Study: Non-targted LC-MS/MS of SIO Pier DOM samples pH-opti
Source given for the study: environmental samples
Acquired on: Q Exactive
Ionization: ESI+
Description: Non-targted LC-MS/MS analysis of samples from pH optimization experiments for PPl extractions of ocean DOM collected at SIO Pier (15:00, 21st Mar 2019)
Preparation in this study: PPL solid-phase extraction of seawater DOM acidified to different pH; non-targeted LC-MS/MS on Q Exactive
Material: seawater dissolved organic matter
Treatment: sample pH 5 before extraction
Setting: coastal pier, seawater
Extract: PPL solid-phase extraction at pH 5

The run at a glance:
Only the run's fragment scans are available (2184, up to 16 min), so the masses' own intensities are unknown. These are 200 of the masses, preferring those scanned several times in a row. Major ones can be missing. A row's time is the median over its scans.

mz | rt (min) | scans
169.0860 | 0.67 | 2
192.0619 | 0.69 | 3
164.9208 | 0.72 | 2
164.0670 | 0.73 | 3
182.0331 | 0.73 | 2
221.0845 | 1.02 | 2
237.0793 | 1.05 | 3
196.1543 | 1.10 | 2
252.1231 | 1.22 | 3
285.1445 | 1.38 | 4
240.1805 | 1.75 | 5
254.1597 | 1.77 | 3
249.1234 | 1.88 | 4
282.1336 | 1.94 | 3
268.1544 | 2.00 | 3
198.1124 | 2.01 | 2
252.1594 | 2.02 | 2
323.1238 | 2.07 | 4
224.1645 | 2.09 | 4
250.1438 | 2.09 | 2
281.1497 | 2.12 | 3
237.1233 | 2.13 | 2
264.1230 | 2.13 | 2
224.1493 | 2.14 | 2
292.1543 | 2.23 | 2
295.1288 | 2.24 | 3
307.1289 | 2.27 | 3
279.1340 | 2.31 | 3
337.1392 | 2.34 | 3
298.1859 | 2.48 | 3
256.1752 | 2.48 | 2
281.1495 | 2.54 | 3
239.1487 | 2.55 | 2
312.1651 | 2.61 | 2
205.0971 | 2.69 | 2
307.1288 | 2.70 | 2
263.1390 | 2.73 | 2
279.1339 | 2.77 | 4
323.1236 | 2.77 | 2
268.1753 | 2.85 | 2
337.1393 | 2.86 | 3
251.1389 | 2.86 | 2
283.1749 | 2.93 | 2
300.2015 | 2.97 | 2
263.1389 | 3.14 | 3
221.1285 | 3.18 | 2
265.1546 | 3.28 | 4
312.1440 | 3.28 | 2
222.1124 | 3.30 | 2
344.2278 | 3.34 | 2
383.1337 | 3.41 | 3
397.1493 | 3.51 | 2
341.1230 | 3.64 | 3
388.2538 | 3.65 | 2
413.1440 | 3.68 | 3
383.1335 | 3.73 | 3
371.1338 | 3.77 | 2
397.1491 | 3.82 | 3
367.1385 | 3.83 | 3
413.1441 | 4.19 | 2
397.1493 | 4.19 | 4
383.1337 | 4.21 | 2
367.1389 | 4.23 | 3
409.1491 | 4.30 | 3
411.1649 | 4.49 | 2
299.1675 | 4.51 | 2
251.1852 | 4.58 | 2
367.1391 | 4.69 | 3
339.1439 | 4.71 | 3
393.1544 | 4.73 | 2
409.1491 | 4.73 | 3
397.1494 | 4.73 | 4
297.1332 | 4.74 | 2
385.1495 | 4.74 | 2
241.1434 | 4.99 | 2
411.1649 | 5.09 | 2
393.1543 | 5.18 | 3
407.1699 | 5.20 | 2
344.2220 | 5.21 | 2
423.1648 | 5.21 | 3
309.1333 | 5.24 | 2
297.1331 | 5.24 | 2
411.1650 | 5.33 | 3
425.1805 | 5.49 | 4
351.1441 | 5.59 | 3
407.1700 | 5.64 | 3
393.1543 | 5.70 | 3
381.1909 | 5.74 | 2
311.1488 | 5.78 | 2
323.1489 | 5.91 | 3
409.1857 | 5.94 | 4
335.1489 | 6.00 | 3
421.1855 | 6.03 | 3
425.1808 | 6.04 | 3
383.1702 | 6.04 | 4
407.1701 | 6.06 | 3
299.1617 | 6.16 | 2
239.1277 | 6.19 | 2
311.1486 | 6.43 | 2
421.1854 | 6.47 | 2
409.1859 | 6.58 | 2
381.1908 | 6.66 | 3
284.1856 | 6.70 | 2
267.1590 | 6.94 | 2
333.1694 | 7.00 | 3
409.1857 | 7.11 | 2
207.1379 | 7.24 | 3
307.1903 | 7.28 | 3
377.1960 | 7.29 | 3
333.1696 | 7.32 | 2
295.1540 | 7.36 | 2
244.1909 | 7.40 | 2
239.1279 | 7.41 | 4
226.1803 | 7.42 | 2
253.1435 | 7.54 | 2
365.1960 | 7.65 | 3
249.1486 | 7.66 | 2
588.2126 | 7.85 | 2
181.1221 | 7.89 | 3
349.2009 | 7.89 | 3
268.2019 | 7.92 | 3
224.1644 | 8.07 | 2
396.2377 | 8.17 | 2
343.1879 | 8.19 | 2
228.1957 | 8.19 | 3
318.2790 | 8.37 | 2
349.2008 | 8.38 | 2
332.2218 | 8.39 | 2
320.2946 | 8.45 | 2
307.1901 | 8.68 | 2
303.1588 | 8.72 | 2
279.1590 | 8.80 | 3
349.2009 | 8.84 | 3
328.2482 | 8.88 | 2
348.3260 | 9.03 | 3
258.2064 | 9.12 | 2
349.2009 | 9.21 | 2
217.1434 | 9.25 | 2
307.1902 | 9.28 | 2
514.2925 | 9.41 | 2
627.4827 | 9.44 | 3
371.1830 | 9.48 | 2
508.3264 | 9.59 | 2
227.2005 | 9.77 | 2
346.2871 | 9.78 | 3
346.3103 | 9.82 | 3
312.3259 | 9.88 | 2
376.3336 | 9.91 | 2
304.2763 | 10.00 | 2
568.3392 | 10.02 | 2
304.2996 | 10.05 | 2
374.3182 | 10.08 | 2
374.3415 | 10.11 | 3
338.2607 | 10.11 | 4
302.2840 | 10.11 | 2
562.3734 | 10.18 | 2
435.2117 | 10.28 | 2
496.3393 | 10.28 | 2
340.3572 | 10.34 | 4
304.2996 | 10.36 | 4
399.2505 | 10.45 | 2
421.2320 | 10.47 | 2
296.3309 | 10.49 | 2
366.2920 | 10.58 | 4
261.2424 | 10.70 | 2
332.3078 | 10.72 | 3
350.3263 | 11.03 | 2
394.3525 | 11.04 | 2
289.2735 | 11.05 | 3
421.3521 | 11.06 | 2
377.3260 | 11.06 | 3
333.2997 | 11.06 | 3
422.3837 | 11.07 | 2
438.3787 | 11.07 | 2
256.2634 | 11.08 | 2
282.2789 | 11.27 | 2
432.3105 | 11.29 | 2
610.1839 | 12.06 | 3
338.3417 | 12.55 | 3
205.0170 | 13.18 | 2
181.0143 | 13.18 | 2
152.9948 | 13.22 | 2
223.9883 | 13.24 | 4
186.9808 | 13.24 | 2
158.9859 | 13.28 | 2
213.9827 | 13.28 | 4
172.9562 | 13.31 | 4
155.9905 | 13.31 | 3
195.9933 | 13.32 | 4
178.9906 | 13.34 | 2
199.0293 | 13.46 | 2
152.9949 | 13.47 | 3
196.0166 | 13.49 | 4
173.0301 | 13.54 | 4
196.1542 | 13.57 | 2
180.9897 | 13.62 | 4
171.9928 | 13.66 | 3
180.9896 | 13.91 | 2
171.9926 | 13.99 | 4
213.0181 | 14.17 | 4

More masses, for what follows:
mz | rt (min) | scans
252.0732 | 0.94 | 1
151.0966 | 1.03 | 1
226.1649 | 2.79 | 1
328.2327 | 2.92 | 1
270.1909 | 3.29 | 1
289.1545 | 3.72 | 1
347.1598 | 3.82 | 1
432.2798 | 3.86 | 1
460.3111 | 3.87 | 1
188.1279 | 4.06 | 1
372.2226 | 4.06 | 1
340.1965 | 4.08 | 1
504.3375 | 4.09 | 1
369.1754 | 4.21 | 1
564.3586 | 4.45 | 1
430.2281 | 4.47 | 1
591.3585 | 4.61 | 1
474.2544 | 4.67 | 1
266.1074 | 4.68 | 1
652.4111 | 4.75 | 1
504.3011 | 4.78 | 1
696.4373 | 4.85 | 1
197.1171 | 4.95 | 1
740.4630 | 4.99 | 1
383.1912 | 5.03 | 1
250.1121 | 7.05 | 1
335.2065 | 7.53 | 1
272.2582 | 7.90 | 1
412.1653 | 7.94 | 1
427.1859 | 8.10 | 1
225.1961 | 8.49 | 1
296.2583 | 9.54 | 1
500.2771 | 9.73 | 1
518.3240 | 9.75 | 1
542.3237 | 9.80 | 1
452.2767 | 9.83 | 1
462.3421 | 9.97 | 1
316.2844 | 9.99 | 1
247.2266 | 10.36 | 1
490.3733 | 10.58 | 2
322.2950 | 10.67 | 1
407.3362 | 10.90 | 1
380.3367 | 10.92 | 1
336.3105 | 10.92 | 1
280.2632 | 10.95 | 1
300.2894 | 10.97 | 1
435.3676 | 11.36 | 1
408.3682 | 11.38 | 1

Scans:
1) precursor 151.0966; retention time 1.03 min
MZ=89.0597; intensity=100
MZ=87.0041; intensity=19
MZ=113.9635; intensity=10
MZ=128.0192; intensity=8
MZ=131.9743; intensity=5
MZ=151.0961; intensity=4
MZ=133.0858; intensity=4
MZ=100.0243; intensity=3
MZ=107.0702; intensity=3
[M+H]+ of C6H14O4, probably Triethylene glycol, OCCOCCOCCO. Estimated probability 0.72.
Structure candidates for C6H14O4 [M+H]+, most likely first: Triethylene glycol, OCCOCCOCCO, p=0.72; none of these, p=0.28
Assigned peaks: 89.0597 C4H9O2+ (C2H6O2 lost); 151.0961 C6H15O4+ precursor

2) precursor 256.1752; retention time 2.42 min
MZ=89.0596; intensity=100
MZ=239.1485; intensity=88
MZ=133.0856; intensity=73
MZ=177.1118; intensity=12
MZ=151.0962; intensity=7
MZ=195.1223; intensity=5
pentaethylene glycol, OCCOCCOCCOCCOCCO; C10H22O6, [M+NH4]+. No standard was run. Estimated probability 0.91.
Structure candidates for C10H22O6 [M+NH4]+, most likely first: pentaethylene glycol, OCCOCCOCCOCCOCCO, p=0.91; none of these, p=0.09
Assigned peaks: 89.0596 C4H9O2+; 133.0856 C6H13O3+; 151.0962 C6H15O4+; 177.1118 C8H17O4+; 195.1223 C8H19O5+ (C2H7NO lost); 239.1485 C10H23O6+ (NH3 lost)

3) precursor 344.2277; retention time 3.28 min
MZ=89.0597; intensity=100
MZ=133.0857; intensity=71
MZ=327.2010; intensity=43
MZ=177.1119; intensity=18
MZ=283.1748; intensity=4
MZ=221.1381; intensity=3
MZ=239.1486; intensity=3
heptaethylene glycol, OCCOCCOCCOCCOCCOCCOCCO; C14H30O8, [M+NH4]+. No standard was run. Estimated probability 0.96.
Structure candidates for C14H30O8 [M+NH4]+, most likely first: heptaethylene glycol, OCCOCCOCCOCCOCCOCCOCCO, p=0.96; none of these, p=0.04
Assigned peaks: 89.0597 C4H9O2+; 133.0857 C6H13O3+; 177.1119 C8H17O4+; 327.2010 C14H31O8+ (NH3 lost)

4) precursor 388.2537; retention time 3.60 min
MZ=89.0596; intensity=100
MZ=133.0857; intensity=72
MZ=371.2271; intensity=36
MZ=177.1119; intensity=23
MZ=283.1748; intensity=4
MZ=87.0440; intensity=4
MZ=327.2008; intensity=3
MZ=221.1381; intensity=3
Octaethylene glycol, OCCOCCOCCOCCOCCOCCOCCOCCO; C16H34O9, [M+NH4]+. No standard was run. Estimated probability 0.92.
Structure candidates for C16H34O9 [M+NH4]+, most likely first: Octaethylene glycol, OCCOCCOCCOCCOCCOCCOCCOCCO, p=0.92; none of these, p=0.08
Assigned peaks: 89.0596 C4H9O2+; 133.0857 C6H13O3+; 177.1119 C8H17O4+; 371.2271 C16H35O9+ (NH3 lost)

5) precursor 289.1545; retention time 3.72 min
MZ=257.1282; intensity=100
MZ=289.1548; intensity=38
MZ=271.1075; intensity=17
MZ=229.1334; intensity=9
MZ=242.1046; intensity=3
Tentatively COC(=O)c1ccc(C)cc1C1=NC(C)(C(C)C)C(=O)N1 (C16H20N2O3, [M+H]+). Estimated probability 0.62.
Structure candidates for C16H20N2O3 [M+H]+, most likely first: COC(=O)c1ccc(C)cc1C1=NC(C)(C(C)C)C(=O)N1, p=0.62; Imazamethabenz methyl (meta), COC(=O)c1cc(C)ccc1C1=NC(C)(C(C)C)C(=O)N1, p=0.16; Rollipyrrole, C=CC1=C(C)C(=O)NC1(C=C1NC(=O)C(CC)=C1C)OC, p=0.06; CCC1=C(C)C(=O)NC1=Cc1[nH]c(C)c(C(=O)OC)c1C, p=0.04; none of these, p=0.12
Assigned peaks: 229.1334 C14H17N2O+ (C2H4O2 lost); 257.1282 C15H17N2O2+ (CH4O lost); 289.1548 C16H21N2O3+ precursor

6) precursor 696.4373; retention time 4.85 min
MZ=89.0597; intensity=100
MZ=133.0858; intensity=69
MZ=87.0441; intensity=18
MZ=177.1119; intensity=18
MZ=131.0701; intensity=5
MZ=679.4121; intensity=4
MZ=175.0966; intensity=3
[M+NH4]+ of C30H62O16, probably HO-PEG15-OH, OCCOCCOCCOCCOCCOCCOCCOCCOCCOCCOCCOCCOCCOCCOCCO. Estimated probability 0.89. Likely class: Organooxygen compounds.
Structure candidates for C30H62O16 [M+NH4]+, most likely first: HO-PEG15-OH, OCCOCCOCCOCCOCCOCCOCCOCCOCCOCCOCCOCCOCCOCCOCCO, p=0.89; none of these, p=0.11
Assigned peaks: 87.0441 C4H7O2+; 89.0597 C4H9O2+; 131.0701 C6H11O3+; 133.0858 C6H13O3+; 177.1119 C8H17O4+

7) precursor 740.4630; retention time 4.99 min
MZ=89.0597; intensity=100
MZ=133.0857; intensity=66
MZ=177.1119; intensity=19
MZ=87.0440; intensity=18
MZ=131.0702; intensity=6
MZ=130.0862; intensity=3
[M+NH4]+ of C32H66O17, probably HO-PEG16-OH, OCCOCCOCCOCCOCCOCCOCCOCCOCCOCCOCCOCCOCCOCCOCCOCCO. Estimated probability 0.84.
Structure candidates for C32H66O17 [M+NH4]+, most likely first: HO-PEG16-OH, OCCOCCOCCOCCOCCOCCOCCOCCOCCOCCOCCOCCOCCOCCOCCOCCO, p=0.84; none of these, p=0.16
Assigned peaks: 87.0440 C4H7O2+; 89.0597 C4H9O2+; 131.0702 C6H11O3+; 133.0857 C6H13O3+; 177.1119 C8H17O4+

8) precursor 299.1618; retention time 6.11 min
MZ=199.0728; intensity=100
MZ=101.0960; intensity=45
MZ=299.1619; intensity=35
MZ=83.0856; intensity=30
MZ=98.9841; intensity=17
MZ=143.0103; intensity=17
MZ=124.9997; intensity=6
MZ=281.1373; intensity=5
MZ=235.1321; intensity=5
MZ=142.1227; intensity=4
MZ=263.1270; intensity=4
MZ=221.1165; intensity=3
Tentative: Bis(2-butoxyethyl) hydrogen phosphate (C12H27O6P, [M+H]+), CCCCOCCOP(=O)(O)OCCOCCCC, or a close isomer.
Assigned peaks: 83.0856 C6H11+; 98.9841 H4O4P+; 101.0960 C6H13O+; 143.0103 C2H8O5P+; 199.0728 C6H16O5P+; 299.1619 C12H28O6P+ precursor

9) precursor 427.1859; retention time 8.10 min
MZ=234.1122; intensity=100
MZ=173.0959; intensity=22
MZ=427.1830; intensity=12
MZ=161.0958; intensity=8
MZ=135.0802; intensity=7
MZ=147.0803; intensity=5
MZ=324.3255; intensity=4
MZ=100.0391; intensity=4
Tentatively CC(C)(c1ccc(OCC2CNC(=O)O2)cc1)c1ccc(OCC2CNC(=O)O2)cc1 (C23H26N2O6, [M+H]+). Estimated probability 0.56.
Structure candidates for C23H26N2O6 [M+H]+, most likely first: CC(C)(c1ccc(OCC2CNC(=O)O2)cc1)c1ccc(OCC2CNC(=O)O2)cc1, p=0.56; none of these, p=0.44
Assigned peaks: 135.0802 C9H11O+; 147.0803 C10H11O+; 161.0958 C11H13O+; 173.0959 C12H13O+; 234.1122 C13H16NO3+; 427.1830 C23H27N2O6+ precursor

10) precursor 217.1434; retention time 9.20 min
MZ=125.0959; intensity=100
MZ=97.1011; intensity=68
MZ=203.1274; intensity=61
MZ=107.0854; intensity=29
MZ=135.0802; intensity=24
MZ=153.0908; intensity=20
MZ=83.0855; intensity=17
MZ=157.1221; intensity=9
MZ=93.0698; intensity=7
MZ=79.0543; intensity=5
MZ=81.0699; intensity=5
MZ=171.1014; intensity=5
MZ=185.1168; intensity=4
[M+H]+ of C11H20O4, probably Dimethyl azelate, COC(=O)CCCCCCCC(=O)OC. Estimated probability 0.71. Likely class: Fatty Acyls.
Structure candidates for C11H20O4 [M+H]+, most likely first: Dimethyl azelate, COC(=O)CCCCCCCC(=O)OC, p=0.71; 10-Methoxy-10-oxodecanoic acid, COC(=O)CCCCCCCCC(=O)O, p=0.04; none of these, p=0.25
Assigned peaks: 79.0543 C6H7+; 81.0699 C6H9+; 83.0855 C6H11+; 93.0698 C7H9+; 97.1011 C7H13+; 107.0854 C8H11+; 125.0959 C8H13O+ (C3H8O3 lost); 135.0802 C9H11O+; 153.0908 C9H13O2+; 157.1221 C9H17O2+ (C2H4O2 lost); 171.1014 C9H15O3+ (C2H6O lost); 203.1274 C10H19O4+ (CH2 lost)

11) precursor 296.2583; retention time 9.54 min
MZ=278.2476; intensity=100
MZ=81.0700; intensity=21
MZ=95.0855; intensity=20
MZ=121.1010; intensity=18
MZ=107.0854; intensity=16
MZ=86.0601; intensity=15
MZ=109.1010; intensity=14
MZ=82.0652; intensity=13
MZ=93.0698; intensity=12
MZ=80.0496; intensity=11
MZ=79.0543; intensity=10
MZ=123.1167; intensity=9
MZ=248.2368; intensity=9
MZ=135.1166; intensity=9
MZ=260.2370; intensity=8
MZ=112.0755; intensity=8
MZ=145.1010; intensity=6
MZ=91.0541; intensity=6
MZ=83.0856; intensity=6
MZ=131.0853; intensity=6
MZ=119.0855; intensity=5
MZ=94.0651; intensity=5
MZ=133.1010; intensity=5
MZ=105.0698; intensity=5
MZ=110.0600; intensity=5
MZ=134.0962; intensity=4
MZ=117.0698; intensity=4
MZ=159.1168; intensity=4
A weak lead: SPB 18:3;O2, C18H33NO2, [M+H]+. Estimated probability 0.63.
Assigned peaks: 79.0543 C6H7+; 80.0496 C5H6N+; 81.0700 C6H9+; 82.0652 C5H8N+; 83.0856 C6H11+; 86.0601 C4H8NO+; 91.0541 C7H7+; 93.0698 C7H9+; 94.0651 C6H8N+; 95.0855 C7H11+; 105.0698 C8H9+; 107.0854 C8H11+; 109.1010 C8H13+; 110.0600 C6H8NO+; 112.0755 C6H10NO+; 119.0855 C9H11+; 121.1010 C9H13+; 123.1167 C9H15+; 131.0853 C10H11+; 133.1010 C10H13+; 135.1166 C10H15+; 145.1010 C11H13+; 248.2368 C17H30N+ (CH4O2 lost); 260.2370 C18H30N+ (2 H2O lost); 278.2476 C18H32NO+ (H2O lost)

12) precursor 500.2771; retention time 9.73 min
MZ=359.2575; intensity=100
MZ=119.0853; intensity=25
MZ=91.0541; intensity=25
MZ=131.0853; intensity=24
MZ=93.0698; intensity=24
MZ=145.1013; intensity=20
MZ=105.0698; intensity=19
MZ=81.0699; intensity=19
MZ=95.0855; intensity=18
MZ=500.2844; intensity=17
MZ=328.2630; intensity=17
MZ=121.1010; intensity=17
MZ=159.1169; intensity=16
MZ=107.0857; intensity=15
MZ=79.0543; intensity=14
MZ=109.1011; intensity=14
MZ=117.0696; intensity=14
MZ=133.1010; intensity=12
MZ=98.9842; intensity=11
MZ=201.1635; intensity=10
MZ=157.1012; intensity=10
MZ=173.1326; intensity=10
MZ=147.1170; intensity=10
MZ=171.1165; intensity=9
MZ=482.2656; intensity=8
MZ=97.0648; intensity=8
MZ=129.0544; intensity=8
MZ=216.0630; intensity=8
Lipid: LPE 20:5 (C25H42NO7P, [M+H]+).
Assigned peaks: 79.0543 C6H7+; 81.0699 C6H9+; 91.0541 C7H7+; 93.0698 C7H9+; 95.0855 C7H11+; 97.0648 C6H9O+; 98.9842 H4O4P+; 105.0698 C8H9+; 107.0857 C8H11+; 109.1011 C8H13+; 117.0696 C9H9+; 119.0853 C9H11+; 121.1010 C9H13+; 129.0544 C6H9O3+; 131.0853 C10H11+; 133.1010 C10H13+; 145.1013 C11H13+; 147.1170 C11H15+; 157.1012 C12H13+; 159.1169 C12H15+; 171.1165 C13H15+; 173.1326 C13H17+; 201.1635 C15H21+; 216.0630 C5H15NO6P+; 328.2630 C22H34NO+; 359.2575 C23H35O3+; 482.2656 C25H41NO6P+ (H2O lost)

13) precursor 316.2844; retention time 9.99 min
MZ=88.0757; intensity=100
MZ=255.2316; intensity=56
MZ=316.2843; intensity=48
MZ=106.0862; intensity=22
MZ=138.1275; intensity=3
[M+H]+ of C18H37NO3; probably N,N-bis(2-hydroxyethyl)tetradecanamide, CCCCCCCCCCCCCC(=O)N(CCO)CCO or a near isomer. Estimated probability 0.71. Likely class: Fatty Acyls.
Assigned peaks: 88.0757 C4H10NO+; 106.0862 C4H12NO2+; 255.2316 C16H31O2+ (C2H7NO lost); 316.2843 C18H38NO3+ precursor

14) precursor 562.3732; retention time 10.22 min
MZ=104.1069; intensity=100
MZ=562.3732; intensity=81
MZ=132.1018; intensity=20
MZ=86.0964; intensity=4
[M+H]+ of C32H51NO7; a weak lead is LDGCC 22:6, CCC=CCC=CCC=CCC=CCC=CCC=CCCC(=O)OCC(O)COC(OCC[N+](C)(C)C)C(=O)[O-] or something close to it. Estimated probability 0.67.
Assigned peaks: 86.0964 C5H12N+; 104.1069 C5H14NO+; 132.1018 C6H14NO2+; 562.3732 C32H52NO7+ precursor

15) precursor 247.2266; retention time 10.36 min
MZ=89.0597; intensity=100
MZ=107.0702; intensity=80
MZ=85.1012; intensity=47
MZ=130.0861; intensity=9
[M+H]+ of C14H30O3; a weak lead is 2-(2-decoxyethoxy)ethanol, CCCCCCCCCCOCCOCCO or something close to it. Estimated probability 0.60.
Assigned peaks: 85.1012 C6H13+; 107.0702 C4H11O3+

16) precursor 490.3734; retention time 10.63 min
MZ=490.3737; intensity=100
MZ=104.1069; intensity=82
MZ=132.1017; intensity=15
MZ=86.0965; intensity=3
[M+H]+ of C26H51NO7; probably LDGCC 16:0, CCCCCCCCCCCCCCCC(=O)OCC(O)COC(OCC[N+](C)(C)C)C(=O)[O-] or a near isomer. Estimated probability 0.84.
Assigned peaks: 104.1069 C5H14NO+; 132.1017 C6H14NO2+; 490.3737 C26H52NO7+ precursor

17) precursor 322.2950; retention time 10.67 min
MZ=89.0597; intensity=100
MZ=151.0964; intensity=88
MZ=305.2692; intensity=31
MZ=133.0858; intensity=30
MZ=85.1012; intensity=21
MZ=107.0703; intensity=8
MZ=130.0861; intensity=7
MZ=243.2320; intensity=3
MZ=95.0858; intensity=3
[M+NH4]+ of C17H36O4; a weak lead is 2-[2-(2-undecoxyethoxy)ethoxy]ethanol, CCCCCCCCCCCOCCOCCOCCO or something close to it. Estimated probability 0.69.
Assigned peaks: 85.1012 C6H13+; 107.0703 C4H11O3+; 151.0964 C6H15O4+; 305.2692 C17H37O4+ (NH3 lost)

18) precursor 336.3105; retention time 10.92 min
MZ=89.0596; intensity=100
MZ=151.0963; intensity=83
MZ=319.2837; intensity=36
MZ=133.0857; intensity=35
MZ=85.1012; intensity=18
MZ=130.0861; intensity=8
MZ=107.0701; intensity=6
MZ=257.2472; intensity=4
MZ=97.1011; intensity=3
[M+NH4]+ of C18H38O4; probably Triethylene Glycol Monododecyl Ether, CCCCCCCCCCCCOCCOCCOCCO or a near isomer. Estimated probability 0.72. Likely class: Organooxygen compounds.
Assigned peaks: 85.1012 C6H13+; 107.0701 C4H11O3+; 151.0963 C6H15O4+; 319.2837 C18H39O4+ (NH3 lost)

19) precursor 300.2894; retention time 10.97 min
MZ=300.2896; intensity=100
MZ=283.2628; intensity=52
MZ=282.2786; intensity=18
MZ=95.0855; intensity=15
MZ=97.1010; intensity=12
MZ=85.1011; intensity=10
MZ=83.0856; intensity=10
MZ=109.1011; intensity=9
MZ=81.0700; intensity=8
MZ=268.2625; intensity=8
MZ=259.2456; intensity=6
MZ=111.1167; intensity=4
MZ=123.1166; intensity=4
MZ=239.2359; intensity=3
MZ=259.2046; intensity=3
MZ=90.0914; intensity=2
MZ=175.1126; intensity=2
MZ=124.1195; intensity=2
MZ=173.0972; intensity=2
[M+H]+ of C18H37NO2; probably Palmitoylethanolamide, CCCCCCCCCCCCCCCC(=O)NCCO or a near isomer. Estimated probability 0.75. Likely class: Organonitrogen compounds.
Assigned peaks: 81.0700 C6H9+; 83.0856 C6H11+; 85.1011 C6H13+; 90.0914 C4H12NO+; 95.0855 C7H11+; 97.1010 C7H13+; 109.1011 C8H13+; 111.1167 C8H15+; 123.1166 C9H15+; 239.2359 C16H31O+ (C2H7NO lost); 268.2625 C17H34NO+ (CH4O lost); 282.2786 C18H36NO+ (H2O lost); 283.2628 C18H35O2+ (NH3 lost); 300.2896 C18H38NO2+ precursor

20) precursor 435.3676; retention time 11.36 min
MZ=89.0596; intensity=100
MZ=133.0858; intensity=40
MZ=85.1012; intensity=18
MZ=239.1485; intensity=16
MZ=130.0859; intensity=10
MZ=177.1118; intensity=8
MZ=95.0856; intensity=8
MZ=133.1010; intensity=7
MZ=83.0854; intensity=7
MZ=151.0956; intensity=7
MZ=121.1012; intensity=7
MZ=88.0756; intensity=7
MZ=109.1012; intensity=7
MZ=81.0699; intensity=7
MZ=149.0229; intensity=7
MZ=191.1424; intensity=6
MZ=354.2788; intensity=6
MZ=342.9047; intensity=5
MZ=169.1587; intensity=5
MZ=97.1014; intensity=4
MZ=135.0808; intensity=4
[M+H]+ of C24H50O6; a weak lead is CCCCCCCCCCCCCCOCCOCCOCCOCCOCCO or something close to it. Estimated probability 0.54. Likely class: Organooxygen compounds.
Assigned peaks: 81.0699 C6H9+; 83.0854 C6H11+; 85.1012 C6H13+; 95.0856 C7H11+; 97.1014 C7H13+; 109.1012 C8H13+; 121.1012 C9H13+; 133.1010 C10H13+; 135.0808 C9H11O+; 151.0956 C6H15O4+; 169.1587 C11H21O+; 191.1424 C13H19O+; 239.1485 C10H23O6+

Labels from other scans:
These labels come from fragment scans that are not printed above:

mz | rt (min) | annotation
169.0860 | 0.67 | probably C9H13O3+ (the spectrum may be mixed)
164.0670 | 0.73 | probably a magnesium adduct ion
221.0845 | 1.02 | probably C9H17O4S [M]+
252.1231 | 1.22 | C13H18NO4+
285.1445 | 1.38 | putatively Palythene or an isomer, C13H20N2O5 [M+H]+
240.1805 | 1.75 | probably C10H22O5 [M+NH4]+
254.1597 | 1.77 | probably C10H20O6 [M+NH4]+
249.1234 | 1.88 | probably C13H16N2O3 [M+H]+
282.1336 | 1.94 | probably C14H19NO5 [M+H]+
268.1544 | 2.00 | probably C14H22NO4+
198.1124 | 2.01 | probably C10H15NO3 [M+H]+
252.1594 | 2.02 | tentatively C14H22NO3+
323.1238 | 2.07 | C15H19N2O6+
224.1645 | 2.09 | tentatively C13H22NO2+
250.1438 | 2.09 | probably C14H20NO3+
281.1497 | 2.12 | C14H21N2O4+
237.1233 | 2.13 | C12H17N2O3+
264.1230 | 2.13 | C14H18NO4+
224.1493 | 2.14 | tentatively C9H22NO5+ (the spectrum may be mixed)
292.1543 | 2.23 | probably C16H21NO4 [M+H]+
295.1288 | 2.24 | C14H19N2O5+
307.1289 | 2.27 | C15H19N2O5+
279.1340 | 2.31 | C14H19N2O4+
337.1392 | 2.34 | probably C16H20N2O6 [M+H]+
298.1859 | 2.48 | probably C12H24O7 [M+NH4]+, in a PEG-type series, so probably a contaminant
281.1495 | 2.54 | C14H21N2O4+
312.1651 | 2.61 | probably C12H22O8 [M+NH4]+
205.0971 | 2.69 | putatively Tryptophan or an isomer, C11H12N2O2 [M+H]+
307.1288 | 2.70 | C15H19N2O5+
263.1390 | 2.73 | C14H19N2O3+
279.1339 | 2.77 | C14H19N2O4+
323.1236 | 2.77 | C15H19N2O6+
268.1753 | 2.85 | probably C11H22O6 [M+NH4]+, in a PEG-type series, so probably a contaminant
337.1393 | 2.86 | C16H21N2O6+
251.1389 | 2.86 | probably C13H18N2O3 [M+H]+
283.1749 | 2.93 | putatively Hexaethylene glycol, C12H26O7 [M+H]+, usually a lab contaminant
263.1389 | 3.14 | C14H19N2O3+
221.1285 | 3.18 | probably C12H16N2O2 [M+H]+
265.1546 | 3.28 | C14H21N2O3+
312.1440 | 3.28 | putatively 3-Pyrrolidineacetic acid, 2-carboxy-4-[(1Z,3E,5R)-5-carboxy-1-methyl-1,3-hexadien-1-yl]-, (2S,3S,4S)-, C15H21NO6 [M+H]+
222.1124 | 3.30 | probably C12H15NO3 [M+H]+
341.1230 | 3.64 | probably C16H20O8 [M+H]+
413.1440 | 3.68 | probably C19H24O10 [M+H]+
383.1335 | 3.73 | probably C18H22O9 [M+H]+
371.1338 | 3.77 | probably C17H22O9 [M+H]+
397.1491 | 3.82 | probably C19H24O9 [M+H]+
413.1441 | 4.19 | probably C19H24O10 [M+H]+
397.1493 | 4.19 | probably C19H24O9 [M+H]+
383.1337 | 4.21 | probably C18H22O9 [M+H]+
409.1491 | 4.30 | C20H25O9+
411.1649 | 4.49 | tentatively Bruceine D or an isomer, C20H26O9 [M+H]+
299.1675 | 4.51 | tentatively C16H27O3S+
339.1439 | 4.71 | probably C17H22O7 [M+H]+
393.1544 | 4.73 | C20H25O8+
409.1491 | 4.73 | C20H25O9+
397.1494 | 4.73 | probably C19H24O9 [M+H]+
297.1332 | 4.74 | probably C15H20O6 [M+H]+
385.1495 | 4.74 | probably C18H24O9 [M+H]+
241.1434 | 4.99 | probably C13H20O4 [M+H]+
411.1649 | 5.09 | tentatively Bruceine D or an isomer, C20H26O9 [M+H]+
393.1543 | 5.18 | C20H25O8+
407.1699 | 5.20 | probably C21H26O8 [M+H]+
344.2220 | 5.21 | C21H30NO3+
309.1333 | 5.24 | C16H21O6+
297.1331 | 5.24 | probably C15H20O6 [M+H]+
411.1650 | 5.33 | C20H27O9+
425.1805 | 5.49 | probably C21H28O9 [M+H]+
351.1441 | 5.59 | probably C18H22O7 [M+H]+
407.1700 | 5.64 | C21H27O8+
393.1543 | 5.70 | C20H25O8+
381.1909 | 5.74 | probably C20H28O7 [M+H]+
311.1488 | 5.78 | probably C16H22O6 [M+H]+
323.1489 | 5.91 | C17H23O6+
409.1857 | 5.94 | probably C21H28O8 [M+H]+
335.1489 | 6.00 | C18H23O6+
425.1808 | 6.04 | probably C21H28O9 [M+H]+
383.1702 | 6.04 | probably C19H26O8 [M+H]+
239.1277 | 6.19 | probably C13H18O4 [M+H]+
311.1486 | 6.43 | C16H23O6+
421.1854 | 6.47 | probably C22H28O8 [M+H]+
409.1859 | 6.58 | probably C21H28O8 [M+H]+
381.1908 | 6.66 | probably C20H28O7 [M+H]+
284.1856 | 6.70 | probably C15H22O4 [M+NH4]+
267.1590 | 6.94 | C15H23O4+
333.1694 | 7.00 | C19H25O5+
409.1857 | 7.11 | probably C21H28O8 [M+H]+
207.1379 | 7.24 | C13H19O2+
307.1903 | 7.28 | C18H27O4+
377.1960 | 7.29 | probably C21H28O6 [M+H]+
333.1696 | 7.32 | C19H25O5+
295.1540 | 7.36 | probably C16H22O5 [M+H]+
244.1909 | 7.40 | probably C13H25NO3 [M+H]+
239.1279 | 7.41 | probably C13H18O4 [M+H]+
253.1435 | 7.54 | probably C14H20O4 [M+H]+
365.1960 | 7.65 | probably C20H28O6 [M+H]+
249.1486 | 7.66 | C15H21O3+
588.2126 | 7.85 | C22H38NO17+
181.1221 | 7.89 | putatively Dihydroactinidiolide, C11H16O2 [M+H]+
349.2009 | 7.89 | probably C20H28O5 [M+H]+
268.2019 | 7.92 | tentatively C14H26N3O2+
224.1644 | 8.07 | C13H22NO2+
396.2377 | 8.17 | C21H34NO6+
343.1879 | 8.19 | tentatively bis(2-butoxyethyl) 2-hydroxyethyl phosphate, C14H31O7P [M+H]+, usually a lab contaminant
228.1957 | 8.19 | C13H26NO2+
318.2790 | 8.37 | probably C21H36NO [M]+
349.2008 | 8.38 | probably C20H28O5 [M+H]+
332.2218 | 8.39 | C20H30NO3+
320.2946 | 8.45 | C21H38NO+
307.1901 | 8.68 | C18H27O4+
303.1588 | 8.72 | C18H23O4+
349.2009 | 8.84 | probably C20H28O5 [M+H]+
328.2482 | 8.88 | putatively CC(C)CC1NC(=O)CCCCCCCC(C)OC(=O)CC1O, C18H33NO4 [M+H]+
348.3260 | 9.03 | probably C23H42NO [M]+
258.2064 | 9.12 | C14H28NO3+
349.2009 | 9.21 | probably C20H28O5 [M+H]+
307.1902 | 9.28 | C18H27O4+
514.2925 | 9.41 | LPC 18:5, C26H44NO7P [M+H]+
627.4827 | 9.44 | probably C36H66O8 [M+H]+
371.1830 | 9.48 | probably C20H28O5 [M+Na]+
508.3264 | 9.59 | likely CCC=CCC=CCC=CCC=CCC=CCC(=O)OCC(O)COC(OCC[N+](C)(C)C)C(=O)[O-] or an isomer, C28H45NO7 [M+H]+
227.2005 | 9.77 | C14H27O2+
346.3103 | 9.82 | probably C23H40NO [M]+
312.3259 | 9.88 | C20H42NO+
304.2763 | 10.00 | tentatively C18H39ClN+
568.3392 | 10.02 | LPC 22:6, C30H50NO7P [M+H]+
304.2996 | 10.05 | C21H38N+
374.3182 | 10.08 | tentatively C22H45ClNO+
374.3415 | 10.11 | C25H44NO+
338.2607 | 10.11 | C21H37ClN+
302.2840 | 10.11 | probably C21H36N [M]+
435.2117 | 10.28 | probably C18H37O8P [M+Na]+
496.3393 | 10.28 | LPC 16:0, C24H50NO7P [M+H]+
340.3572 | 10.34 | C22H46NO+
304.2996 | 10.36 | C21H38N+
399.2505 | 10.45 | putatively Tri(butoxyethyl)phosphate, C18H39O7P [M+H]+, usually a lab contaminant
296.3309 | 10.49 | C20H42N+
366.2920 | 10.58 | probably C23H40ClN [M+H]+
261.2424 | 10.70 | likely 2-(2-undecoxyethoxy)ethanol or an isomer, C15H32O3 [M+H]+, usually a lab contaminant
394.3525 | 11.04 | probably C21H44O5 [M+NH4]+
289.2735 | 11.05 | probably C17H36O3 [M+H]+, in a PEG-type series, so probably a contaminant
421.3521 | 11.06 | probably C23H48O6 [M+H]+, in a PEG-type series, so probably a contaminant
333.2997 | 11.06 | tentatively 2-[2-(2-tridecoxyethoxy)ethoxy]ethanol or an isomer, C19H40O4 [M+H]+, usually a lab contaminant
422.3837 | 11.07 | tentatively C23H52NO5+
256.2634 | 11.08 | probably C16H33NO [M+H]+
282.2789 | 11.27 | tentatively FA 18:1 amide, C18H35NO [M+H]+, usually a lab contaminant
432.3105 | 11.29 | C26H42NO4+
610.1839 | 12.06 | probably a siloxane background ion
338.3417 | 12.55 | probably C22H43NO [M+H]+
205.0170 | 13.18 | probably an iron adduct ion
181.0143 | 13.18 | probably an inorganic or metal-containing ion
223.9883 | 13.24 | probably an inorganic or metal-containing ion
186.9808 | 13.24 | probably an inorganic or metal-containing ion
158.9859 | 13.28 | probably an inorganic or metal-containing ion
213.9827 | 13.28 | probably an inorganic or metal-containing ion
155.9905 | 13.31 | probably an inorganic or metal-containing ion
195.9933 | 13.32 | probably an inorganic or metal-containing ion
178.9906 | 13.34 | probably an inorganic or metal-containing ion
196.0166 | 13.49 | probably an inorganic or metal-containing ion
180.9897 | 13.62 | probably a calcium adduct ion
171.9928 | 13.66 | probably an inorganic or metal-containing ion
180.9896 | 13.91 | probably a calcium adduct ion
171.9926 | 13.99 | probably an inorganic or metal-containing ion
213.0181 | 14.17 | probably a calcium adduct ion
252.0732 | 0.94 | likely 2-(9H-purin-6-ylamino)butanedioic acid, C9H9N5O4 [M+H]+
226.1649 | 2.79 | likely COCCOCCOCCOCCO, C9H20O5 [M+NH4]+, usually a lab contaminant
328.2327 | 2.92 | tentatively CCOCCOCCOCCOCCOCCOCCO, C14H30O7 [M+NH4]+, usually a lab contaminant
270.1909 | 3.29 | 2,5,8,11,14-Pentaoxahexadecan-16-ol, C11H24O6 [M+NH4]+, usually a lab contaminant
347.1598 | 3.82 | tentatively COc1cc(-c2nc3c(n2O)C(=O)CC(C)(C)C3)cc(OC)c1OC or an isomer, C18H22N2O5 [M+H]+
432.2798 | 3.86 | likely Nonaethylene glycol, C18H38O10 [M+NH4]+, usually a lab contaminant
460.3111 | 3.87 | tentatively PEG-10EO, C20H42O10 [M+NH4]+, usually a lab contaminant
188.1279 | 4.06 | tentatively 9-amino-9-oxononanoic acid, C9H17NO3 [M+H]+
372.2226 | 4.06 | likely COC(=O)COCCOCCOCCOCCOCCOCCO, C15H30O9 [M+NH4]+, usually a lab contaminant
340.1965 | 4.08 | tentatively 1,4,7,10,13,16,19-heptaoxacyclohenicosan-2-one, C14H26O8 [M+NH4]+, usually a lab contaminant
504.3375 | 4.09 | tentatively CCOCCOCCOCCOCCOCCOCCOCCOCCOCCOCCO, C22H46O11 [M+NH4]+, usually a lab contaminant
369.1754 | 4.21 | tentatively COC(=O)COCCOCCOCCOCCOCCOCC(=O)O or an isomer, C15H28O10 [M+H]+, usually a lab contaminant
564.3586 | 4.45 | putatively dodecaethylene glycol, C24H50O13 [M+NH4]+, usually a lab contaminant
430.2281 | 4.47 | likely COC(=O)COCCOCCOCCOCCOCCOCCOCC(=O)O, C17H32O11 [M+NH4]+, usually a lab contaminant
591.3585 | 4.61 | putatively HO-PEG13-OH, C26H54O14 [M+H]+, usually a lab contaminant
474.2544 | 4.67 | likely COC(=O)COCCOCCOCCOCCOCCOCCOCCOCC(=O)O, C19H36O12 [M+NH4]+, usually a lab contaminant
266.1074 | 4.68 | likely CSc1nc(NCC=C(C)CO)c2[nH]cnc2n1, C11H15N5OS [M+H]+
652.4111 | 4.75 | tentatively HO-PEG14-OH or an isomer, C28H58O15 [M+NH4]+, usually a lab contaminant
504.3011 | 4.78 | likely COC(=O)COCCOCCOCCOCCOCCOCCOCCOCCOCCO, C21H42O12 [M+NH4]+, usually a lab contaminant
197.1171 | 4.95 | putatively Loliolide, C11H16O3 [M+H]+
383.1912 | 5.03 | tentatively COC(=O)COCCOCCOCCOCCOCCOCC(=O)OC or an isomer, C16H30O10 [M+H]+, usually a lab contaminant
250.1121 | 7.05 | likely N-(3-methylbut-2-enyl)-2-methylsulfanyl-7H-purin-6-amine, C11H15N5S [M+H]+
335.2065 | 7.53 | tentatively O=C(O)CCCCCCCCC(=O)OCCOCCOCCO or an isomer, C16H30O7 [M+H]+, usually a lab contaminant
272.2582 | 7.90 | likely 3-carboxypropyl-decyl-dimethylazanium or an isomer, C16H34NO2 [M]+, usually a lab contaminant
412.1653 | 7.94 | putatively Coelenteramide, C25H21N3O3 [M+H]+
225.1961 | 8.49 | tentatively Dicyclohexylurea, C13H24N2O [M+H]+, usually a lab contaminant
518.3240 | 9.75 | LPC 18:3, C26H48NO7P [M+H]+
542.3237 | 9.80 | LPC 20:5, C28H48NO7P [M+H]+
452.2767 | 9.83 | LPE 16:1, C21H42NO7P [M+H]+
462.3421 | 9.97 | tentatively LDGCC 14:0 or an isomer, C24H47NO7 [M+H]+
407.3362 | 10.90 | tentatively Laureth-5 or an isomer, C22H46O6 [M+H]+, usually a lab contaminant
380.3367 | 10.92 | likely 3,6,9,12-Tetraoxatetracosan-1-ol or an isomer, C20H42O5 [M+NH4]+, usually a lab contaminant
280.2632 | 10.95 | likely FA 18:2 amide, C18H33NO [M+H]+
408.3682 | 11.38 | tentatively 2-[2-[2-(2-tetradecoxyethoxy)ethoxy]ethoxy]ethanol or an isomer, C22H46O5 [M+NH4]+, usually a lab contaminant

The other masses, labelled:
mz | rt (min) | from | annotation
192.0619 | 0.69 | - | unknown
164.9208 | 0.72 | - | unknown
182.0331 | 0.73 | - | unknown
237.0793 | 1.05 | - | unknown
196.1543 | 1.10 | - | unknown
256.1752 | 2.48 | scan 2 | pentaethylene glycol, C10H22O6 [M+NH4]+, usually a lab contaminant
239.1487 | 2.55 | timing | probably [M+H]+ of the molecule that gives 256.1752 (pentaethylene glycol), usually a lab contaminant
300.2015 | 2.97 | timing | probably [M+NH4]+ of the molecule that gives 283.1749 (putatively Hexaethylene glycol), usually a lab contaminant
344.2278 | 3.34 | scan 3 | heptaethylene glycol, C14H30O8 [M+NH4]+, usually a lab contaminant
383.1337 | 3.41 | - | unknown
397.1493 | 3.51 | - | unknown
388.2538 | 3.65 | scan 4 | Octaethylene glycol, C16H34O9 [M+NH4]+, usually a lab contaminant
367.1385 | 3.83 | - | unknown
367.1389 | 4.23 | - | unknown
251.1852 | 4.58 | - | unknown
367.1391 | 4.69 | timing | probably [M+H-H2O]+ of the molecule that gives 385.1495 (C18H24O9)
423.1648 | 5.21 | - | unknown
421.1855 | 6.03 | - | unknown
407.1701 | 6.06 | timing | probably [M+H-H2O]+ of the molecule that gives 425.1808 (C21H28O9)
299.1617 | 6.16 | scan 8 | tentatively Bis(2-butoxyethyl) hydrogen phosphate or an isomer, C12H27O6P [M+H]+, usually a lab contaminant
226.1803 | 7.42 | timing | probably [M+H-H2O]+ of the molecule that gives 244.1909 (C13H25NO3)
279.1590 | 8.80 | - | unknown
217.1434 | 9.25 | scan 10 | likely Dimethyl azelate, C11H20O4 [M+H]+
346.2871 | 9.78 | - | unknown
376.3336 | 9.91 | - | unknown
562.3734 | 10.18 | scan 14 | tentatively LDGCC 22:6 or an isomer, C32H51NO7 [M+H]+
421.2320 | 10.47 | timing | probably [M+Na]+ of the molecule that gives 399.2505 (putatively Tri(butoxyethyl)phosphate), usually a lab contaminant
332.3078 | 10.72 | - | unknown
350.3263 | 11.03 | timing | probably [M+NH4]+ of the molecule that gives 333.2997 (tentatively 2-[2-(2-tridecoxyethoxy)ethoxy]ethanol or an isomer), usually a lab contaminant
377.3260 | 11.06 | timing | probably [M+H]+ of the molecule that gives 394.3525 (C21H44O5)
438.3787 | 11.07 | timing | probably [M+NH4]+ of the molecule that gives 421.3521 (C23H48O6), in a PEG-type series, so probably a contaminant
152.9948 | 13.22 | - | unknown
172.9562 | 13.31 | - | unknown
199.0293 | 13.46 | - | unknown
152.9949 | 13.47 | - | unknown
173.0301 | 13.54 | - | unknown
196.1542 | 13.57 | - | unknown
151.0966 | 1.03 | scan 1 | likely Triethylene glycol, C6H14O4 [M+H]+, usually a lab contaminant
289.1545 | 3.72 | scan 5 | tentatively COC(=O)c1ccc(C)cc1C1=NC(C)(C(C)C)C(=O)N1, C16H20N2O3 [M+H]+
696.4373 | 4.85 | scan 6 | likely HO-PEG15-OH, C30H62O16 [M+NH4]+, usually a lab contaminant
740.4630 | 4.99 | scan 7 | likely HO-PEG16-OH, C32H66O17 [M+NH4]+, usually a lab contaminant
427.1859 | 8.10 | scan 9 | tentatively CC(C)(c1ccc(OCC2CNC(=O)O2)cc1)c1ccc(OCC2CNC(=O)O2)cc1, C23H26N2O6 [M+H]+, usually a lab contaminant
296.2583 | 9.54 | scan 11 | tentatively SPB 18:3;O2, C18H33NO2 [M+H]+
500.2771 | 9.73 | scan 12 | LPE 20:5, C25H42NO7P [M+H]+
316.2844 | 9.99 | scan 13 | likely N,N-bis(2-hydroxyethyl)tetradecanamide or an isomer, C18H37NO3 [M+H]+, usually a lab contaminant
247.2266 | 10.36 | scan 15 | tentatively 2-(2-decoxyethoxy)ethanol or an isomer, C14H30O3 [M+H]+, usually a lab contaminant
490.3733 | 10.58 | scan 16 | likely LDGCC 16:0 or an isomer, C26H51NO7 [M+H]+
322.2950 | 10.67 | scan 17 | tentatively 2-[2-(2-undecoxyethoxy)ethoxy]ethanol or an isomer, C17H36O4 [M+NH4]+, usually a lab contaminant
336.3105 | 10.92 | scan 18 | likely Triethylene Glycol Monododecyl Ether or an isomer, C18H38O4 [M+NH4]+, usually a lab contaminant
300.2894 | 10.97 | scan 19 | likely Palmitoylethanolamide or an isomer, C18H37NO2 [M+H]+
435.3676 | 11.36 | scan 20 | tentatively CCCCCCCCCCCCCCOCCOCCOCCOCCOCCO or an isomer, C24H50O6 [M+H]+, usually a lab contaminant

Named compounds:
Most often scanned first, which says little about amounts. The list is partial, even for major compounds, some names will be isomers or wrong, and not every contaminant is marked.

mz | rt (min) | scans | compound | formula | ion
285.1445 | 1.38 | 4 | putatively Palythene or an isomer | C13H20N2O5 | [M+H]+
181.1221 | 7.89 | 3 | putatively Dihydroactinidiolide | C11H16O2 | [M+H]+
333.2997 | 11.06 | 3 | tentatively 2-[2-(2-tridecoxyethoxy)ethoxy]ethanol or an isomer, usually a lab contaminant | C19H40O4 | [M+H]+
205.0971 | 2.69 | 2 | putatively Tryptophan or an isomer | C11H12N2O2 | [M+H]+
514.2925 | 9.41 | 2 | LPC 18:5 | C26H44NO7P | [M+H]+
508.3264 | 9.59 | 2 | likely CCC=CCC=CCC=CCC=CCC=CCC(=O)OCC(O)COC(OCC[N+](C)(C)C)C(=O)[O-] or an isomer | C28H45NO7 | [M+H]+
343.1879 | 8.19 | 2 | tentatively bis(2-butoxyethyl) 2-hydroxyethyl phosphate, usually a lab contaminant | C14H31O7P | [M+H]+
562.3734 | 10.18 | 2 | tentatively LDGCC 22:6 or an isomer | C32H51NO7 | [M+H]+
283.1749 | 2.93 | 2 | putatively Hexaethylene glycol, usually a lab contaminant | C12H26O7 | [M+H]+
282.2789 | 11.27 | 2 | tentatively FA 18:1 amide, usually a lab contaminant | C18H35NO | [M+H]+
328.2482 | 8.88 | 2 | putatively CC(C)CC1NC(=O)CCCCCCCC(C)OC(=O)CC1O | C18H33NO4 | [M+H]+
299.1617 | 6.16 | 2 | tentatively Bis(2-butoxyethyl) hydrogen phosphate or an isomer, usually a lab contaminant | C12H27O6P | [M+H]+
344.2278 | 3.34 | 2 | heptaethylene glycol, usually a lab contaminant | C14H30O8 | [M+NH4]+
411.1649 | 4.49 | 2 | tentatively Bruceine D or an isomer | C20H26O9 | [M+H]+
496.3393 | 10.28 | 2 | LPC 16:0 | C24H50NO7P | [M+H]+
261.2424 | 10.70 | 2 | likely 2-(2-undecoxyethoxy)ethanol or an isomer, usually a lab contaminant | C15H32O3 | [M+H]+
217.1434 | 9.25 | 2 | likely Dimethyl azelate | C11H20O4 | [M+H]+
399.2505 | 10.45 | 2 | putatively Tri(butoxyethyl)phosphate, usually a lab contaminant | C18H39O7P | [M+H]+
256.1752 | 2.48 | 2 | pentaethylene glycol, usually a lab contaminant | C10H22O6 | [M+NH4]+
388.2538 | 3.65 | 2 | Octaethylene glycol, usually a lab contaminant | C16H34O9 | [M+NH4]+
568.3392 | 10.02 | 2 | LPC 22:6 | C30H50NO7P | [M+H]+
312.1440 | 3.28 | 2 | putatively 3-Pyrrolidineacetic acid, 2-carboxy-4-[(1Z,3E,5R)-5-carboxy-1-methyl-1,3-hexadien-1-yl]-, (2S,3S,4S)- | C15H21NO6 | [M+H]+
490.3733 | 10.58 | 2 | likely LDGCC 16:0 or an isomer | C26H51NO7 | [M+H]+
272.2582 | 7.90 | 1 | likely 3-carboxypropyl-decyl-dimethylazanium or an isomer, usually a lab contaminant | C16H34NO2 | [M]+
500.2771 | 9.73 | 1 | LPE 20:5 | C25H42NO7P | [M+H]+
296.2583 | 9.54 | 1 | tentatively SPB 18:3;O2 | C18H33NO2 | [M+H]+
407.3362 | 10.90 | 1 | tentatively Laureth-5 or an isomer, usually a lab contaminant | C22H46O6 | [M+H]+
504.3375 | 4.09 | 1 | tentatively CCOCCOCCOCCOCCOCCOCCOCCOCCOCCOCCO, usually a lab contaminant | C22H46O11 | [M+NH4]+
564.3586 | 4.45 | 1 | putatively dodecaethylene glycol, usually a lab contaminant | C24H50O13 | [M+NH4]+
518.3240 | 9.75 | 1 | LPC 18:3 | C26H48NO7P | [M+H]+
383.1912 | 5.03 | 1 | tentatively COC(=O)COCCOCCOCCOCCOCCOCC(=O)OC or an isomer, usually a lab contaminant | C16H30O10 | [M+H]+
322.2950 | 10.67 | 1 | tentatively 2-[2-(2-undecoxyethoxy)ethoxy]ethanol or an isomer, usually a lab contaminant | C17H36O4 | [M+NH4]+
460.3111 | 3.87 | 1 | tentatively PEG-10EO, usually a lab contaminant | C20H42O10 | [M+NH4]+
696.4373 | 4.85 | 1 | likely HO-PEG15-OH, usually a lab contaminant | C30H62O16 | [M+NH4]+
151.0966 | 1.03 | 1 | likely Triethylene glycol, usually a lab contaminant | C6H14O4 | [M+H]+
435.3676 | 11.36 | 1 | tentatively CCCCCCCCCCCCCCOCCOCCOCCOCCOCCO or an isomer, usually a lab contaminant | C24H50O6 | [M+H]+
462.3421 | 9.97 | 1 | tentatively LDGCC 14:0 or an isomer | C24H47NO7 | [M+H]+
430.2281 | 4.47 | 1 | likely COC(=O)COCCOCCOCCOCCOCCOCCOCC(=O)O, usually a lab contaminant | C17H32O11 | [M+NH4]+
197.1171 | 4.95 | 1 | putatively Loliolide | C11H16O3 | [M+H]+
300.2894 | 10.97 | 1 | likely Palmitoylethanolamide or an isomer | C18H37NO2 | [M+H]+
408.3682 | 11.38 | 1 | tentatively 2-[2-[2-(2-tetradecoxyethoxy)ethoxy]ethoxy]ethanol or an isomer, usually a lab contaminant | C22H46O5 | [M+NH4]+
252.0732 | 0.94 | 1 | likely 2-(9H-purin-6-ylamino)butanedioic acid | C9H9N5O4 | [M+H]+
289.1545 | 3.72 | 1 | tentatively COC(=O)c1ccc(C)cc1C1=NC(C)(C(C)C)C(=O)N1 | C16H20N2O3 | [M+H]+
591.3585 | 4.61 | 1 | putatively HO-PEG13-OH, usually a lab contaminant | C26H54O14 | [M+H]+
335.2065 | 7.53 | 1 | tentatively O=C(O)CCCCCCCCC(=O)OCCOCCOCCO or an isomer, usually a lab contaminant | C16H30O7 | [M+H]+
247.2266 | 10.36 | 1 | tentatively 2-(2-decoxyethoxy)ethanol or an isomer, usually a lab contaminant | C14H30O3 | [M+H]+
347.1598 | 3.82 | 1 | tentatively COc1cc(-c2nc3c(n2O)C(=O)CC(C)(C)C3)cc(OC)c1OC or an isomer | C18H22N2O5 | [M+H]+
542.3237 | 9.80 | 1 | LPC 20:5 | C28H48NO7P | [M+H]+
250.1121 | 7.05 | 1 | likely N-(3-methylbut-2-enyl)-2-methylsulfanyl-7H-purin-6-amine | C11H15N5S | [M+H]+
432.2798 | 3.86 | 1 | likely Nonaethylene glycol, usually a lab contaminant | C18H38O10 | [M+NH4]+
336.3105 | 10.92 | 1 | likely Triethylene Glycol Monododecyl Ether or an isomer, usually a lab contaminant | C18H38O4 | [M+NH4]+
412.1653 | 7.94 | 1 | putatively Coelenteramide | C25H21N3O3 | [M+H]+
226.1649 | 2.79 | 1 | likely COCCOCCOCCOCCO, usually a lab contaminant | C9H20O5 | [M+NH4]+
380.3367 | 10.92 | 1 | likely 3,6,9,12-Tetraoxatetracosan-1-ol or an isomer, usually a lab contaminant | C20H42O5 | [M+NH4]+
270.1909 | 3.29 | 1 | 2,5,8,11,14-Pentaoxahexadecan-16-ol, usually a lab contaminant | C11H24O6 | [M+NH4]+
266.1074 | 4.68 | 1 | likely CSc1nc(NCC=C(C)CO)c2[nH]cnc2n1 | C11H15N5OS | [M+H]+
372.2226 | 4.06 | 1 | likely COC(=O)COCCOCCOCCOCCOCCOCCO, usually a lab contaminant | C15H30O9 | [M+NH4]+
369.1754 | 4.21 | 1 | tentatively COC(=O)COCCOCCOCCOCCOCCOCC(=O)O or an isomer, usually a lab contaminant | C15H28O10 | [M+H]+
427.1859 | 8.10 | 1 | tentatively CC(C)(c1ccc(OCC2CNC(=O)O2)cc1)c1ccc(OCC2CNC(=O)O2)cc1, usually a lab contaminant | C23H26N2O6 | [M+H]+
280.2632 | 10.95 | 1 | likely FA 18:2 amide | C18H33NO | [M+H]+
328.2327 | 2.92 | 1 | tentatively CCOCCOCCOCCOCCOCCOCCO, usually a lab contaminant | C14H30O7 | [M+NH4]+
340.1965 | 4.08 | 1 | tentatively 1,4,7,10,13,16,19-heptaoxacyclohenicosan-2-one, usually a lab contaminant | C14H26O8 | [M+NH4]+
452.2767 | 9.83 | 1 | LPE 16:1 | C21H42NO7P | [M+H]+
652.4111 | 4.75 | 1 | tentatively HO-PEG14-OH or an isomer, usually a lab contaminant | C28H58O15 | [M+NH4]+
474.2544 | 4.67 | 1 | likely COC(=O)COCCOCCOCCOCCOCCOCCOCCOCC(=O)O, usually a lab contaminant | C19H36O12 | [M+NH4]+
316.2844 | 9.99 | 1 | likely N,N-bis(2-hydroxyethyl)tetradecanamide or an isomer, usually a lab contaminant | C18H37NO3 | [M+H]+
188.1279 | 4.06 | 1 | tentatively 9-amino-9-oxononanoic acid | C9H17NO3 | [M+H]+
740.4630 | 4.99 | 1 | likely HO-PEG16-OH, usually a lab contaminant | C32H66O17 | [M+NH4]+
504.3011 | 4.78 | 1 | likely COC(=O)COCCOCCOCCOCCOCCOCCOCCOCCOCCO, usually a lab contaminant | C21H42O12 | [M+NH4]+
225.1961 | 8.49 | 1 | tentatively Dicyclohexylurea, usually a lab contaminant | C13H24N2O | [M+H]+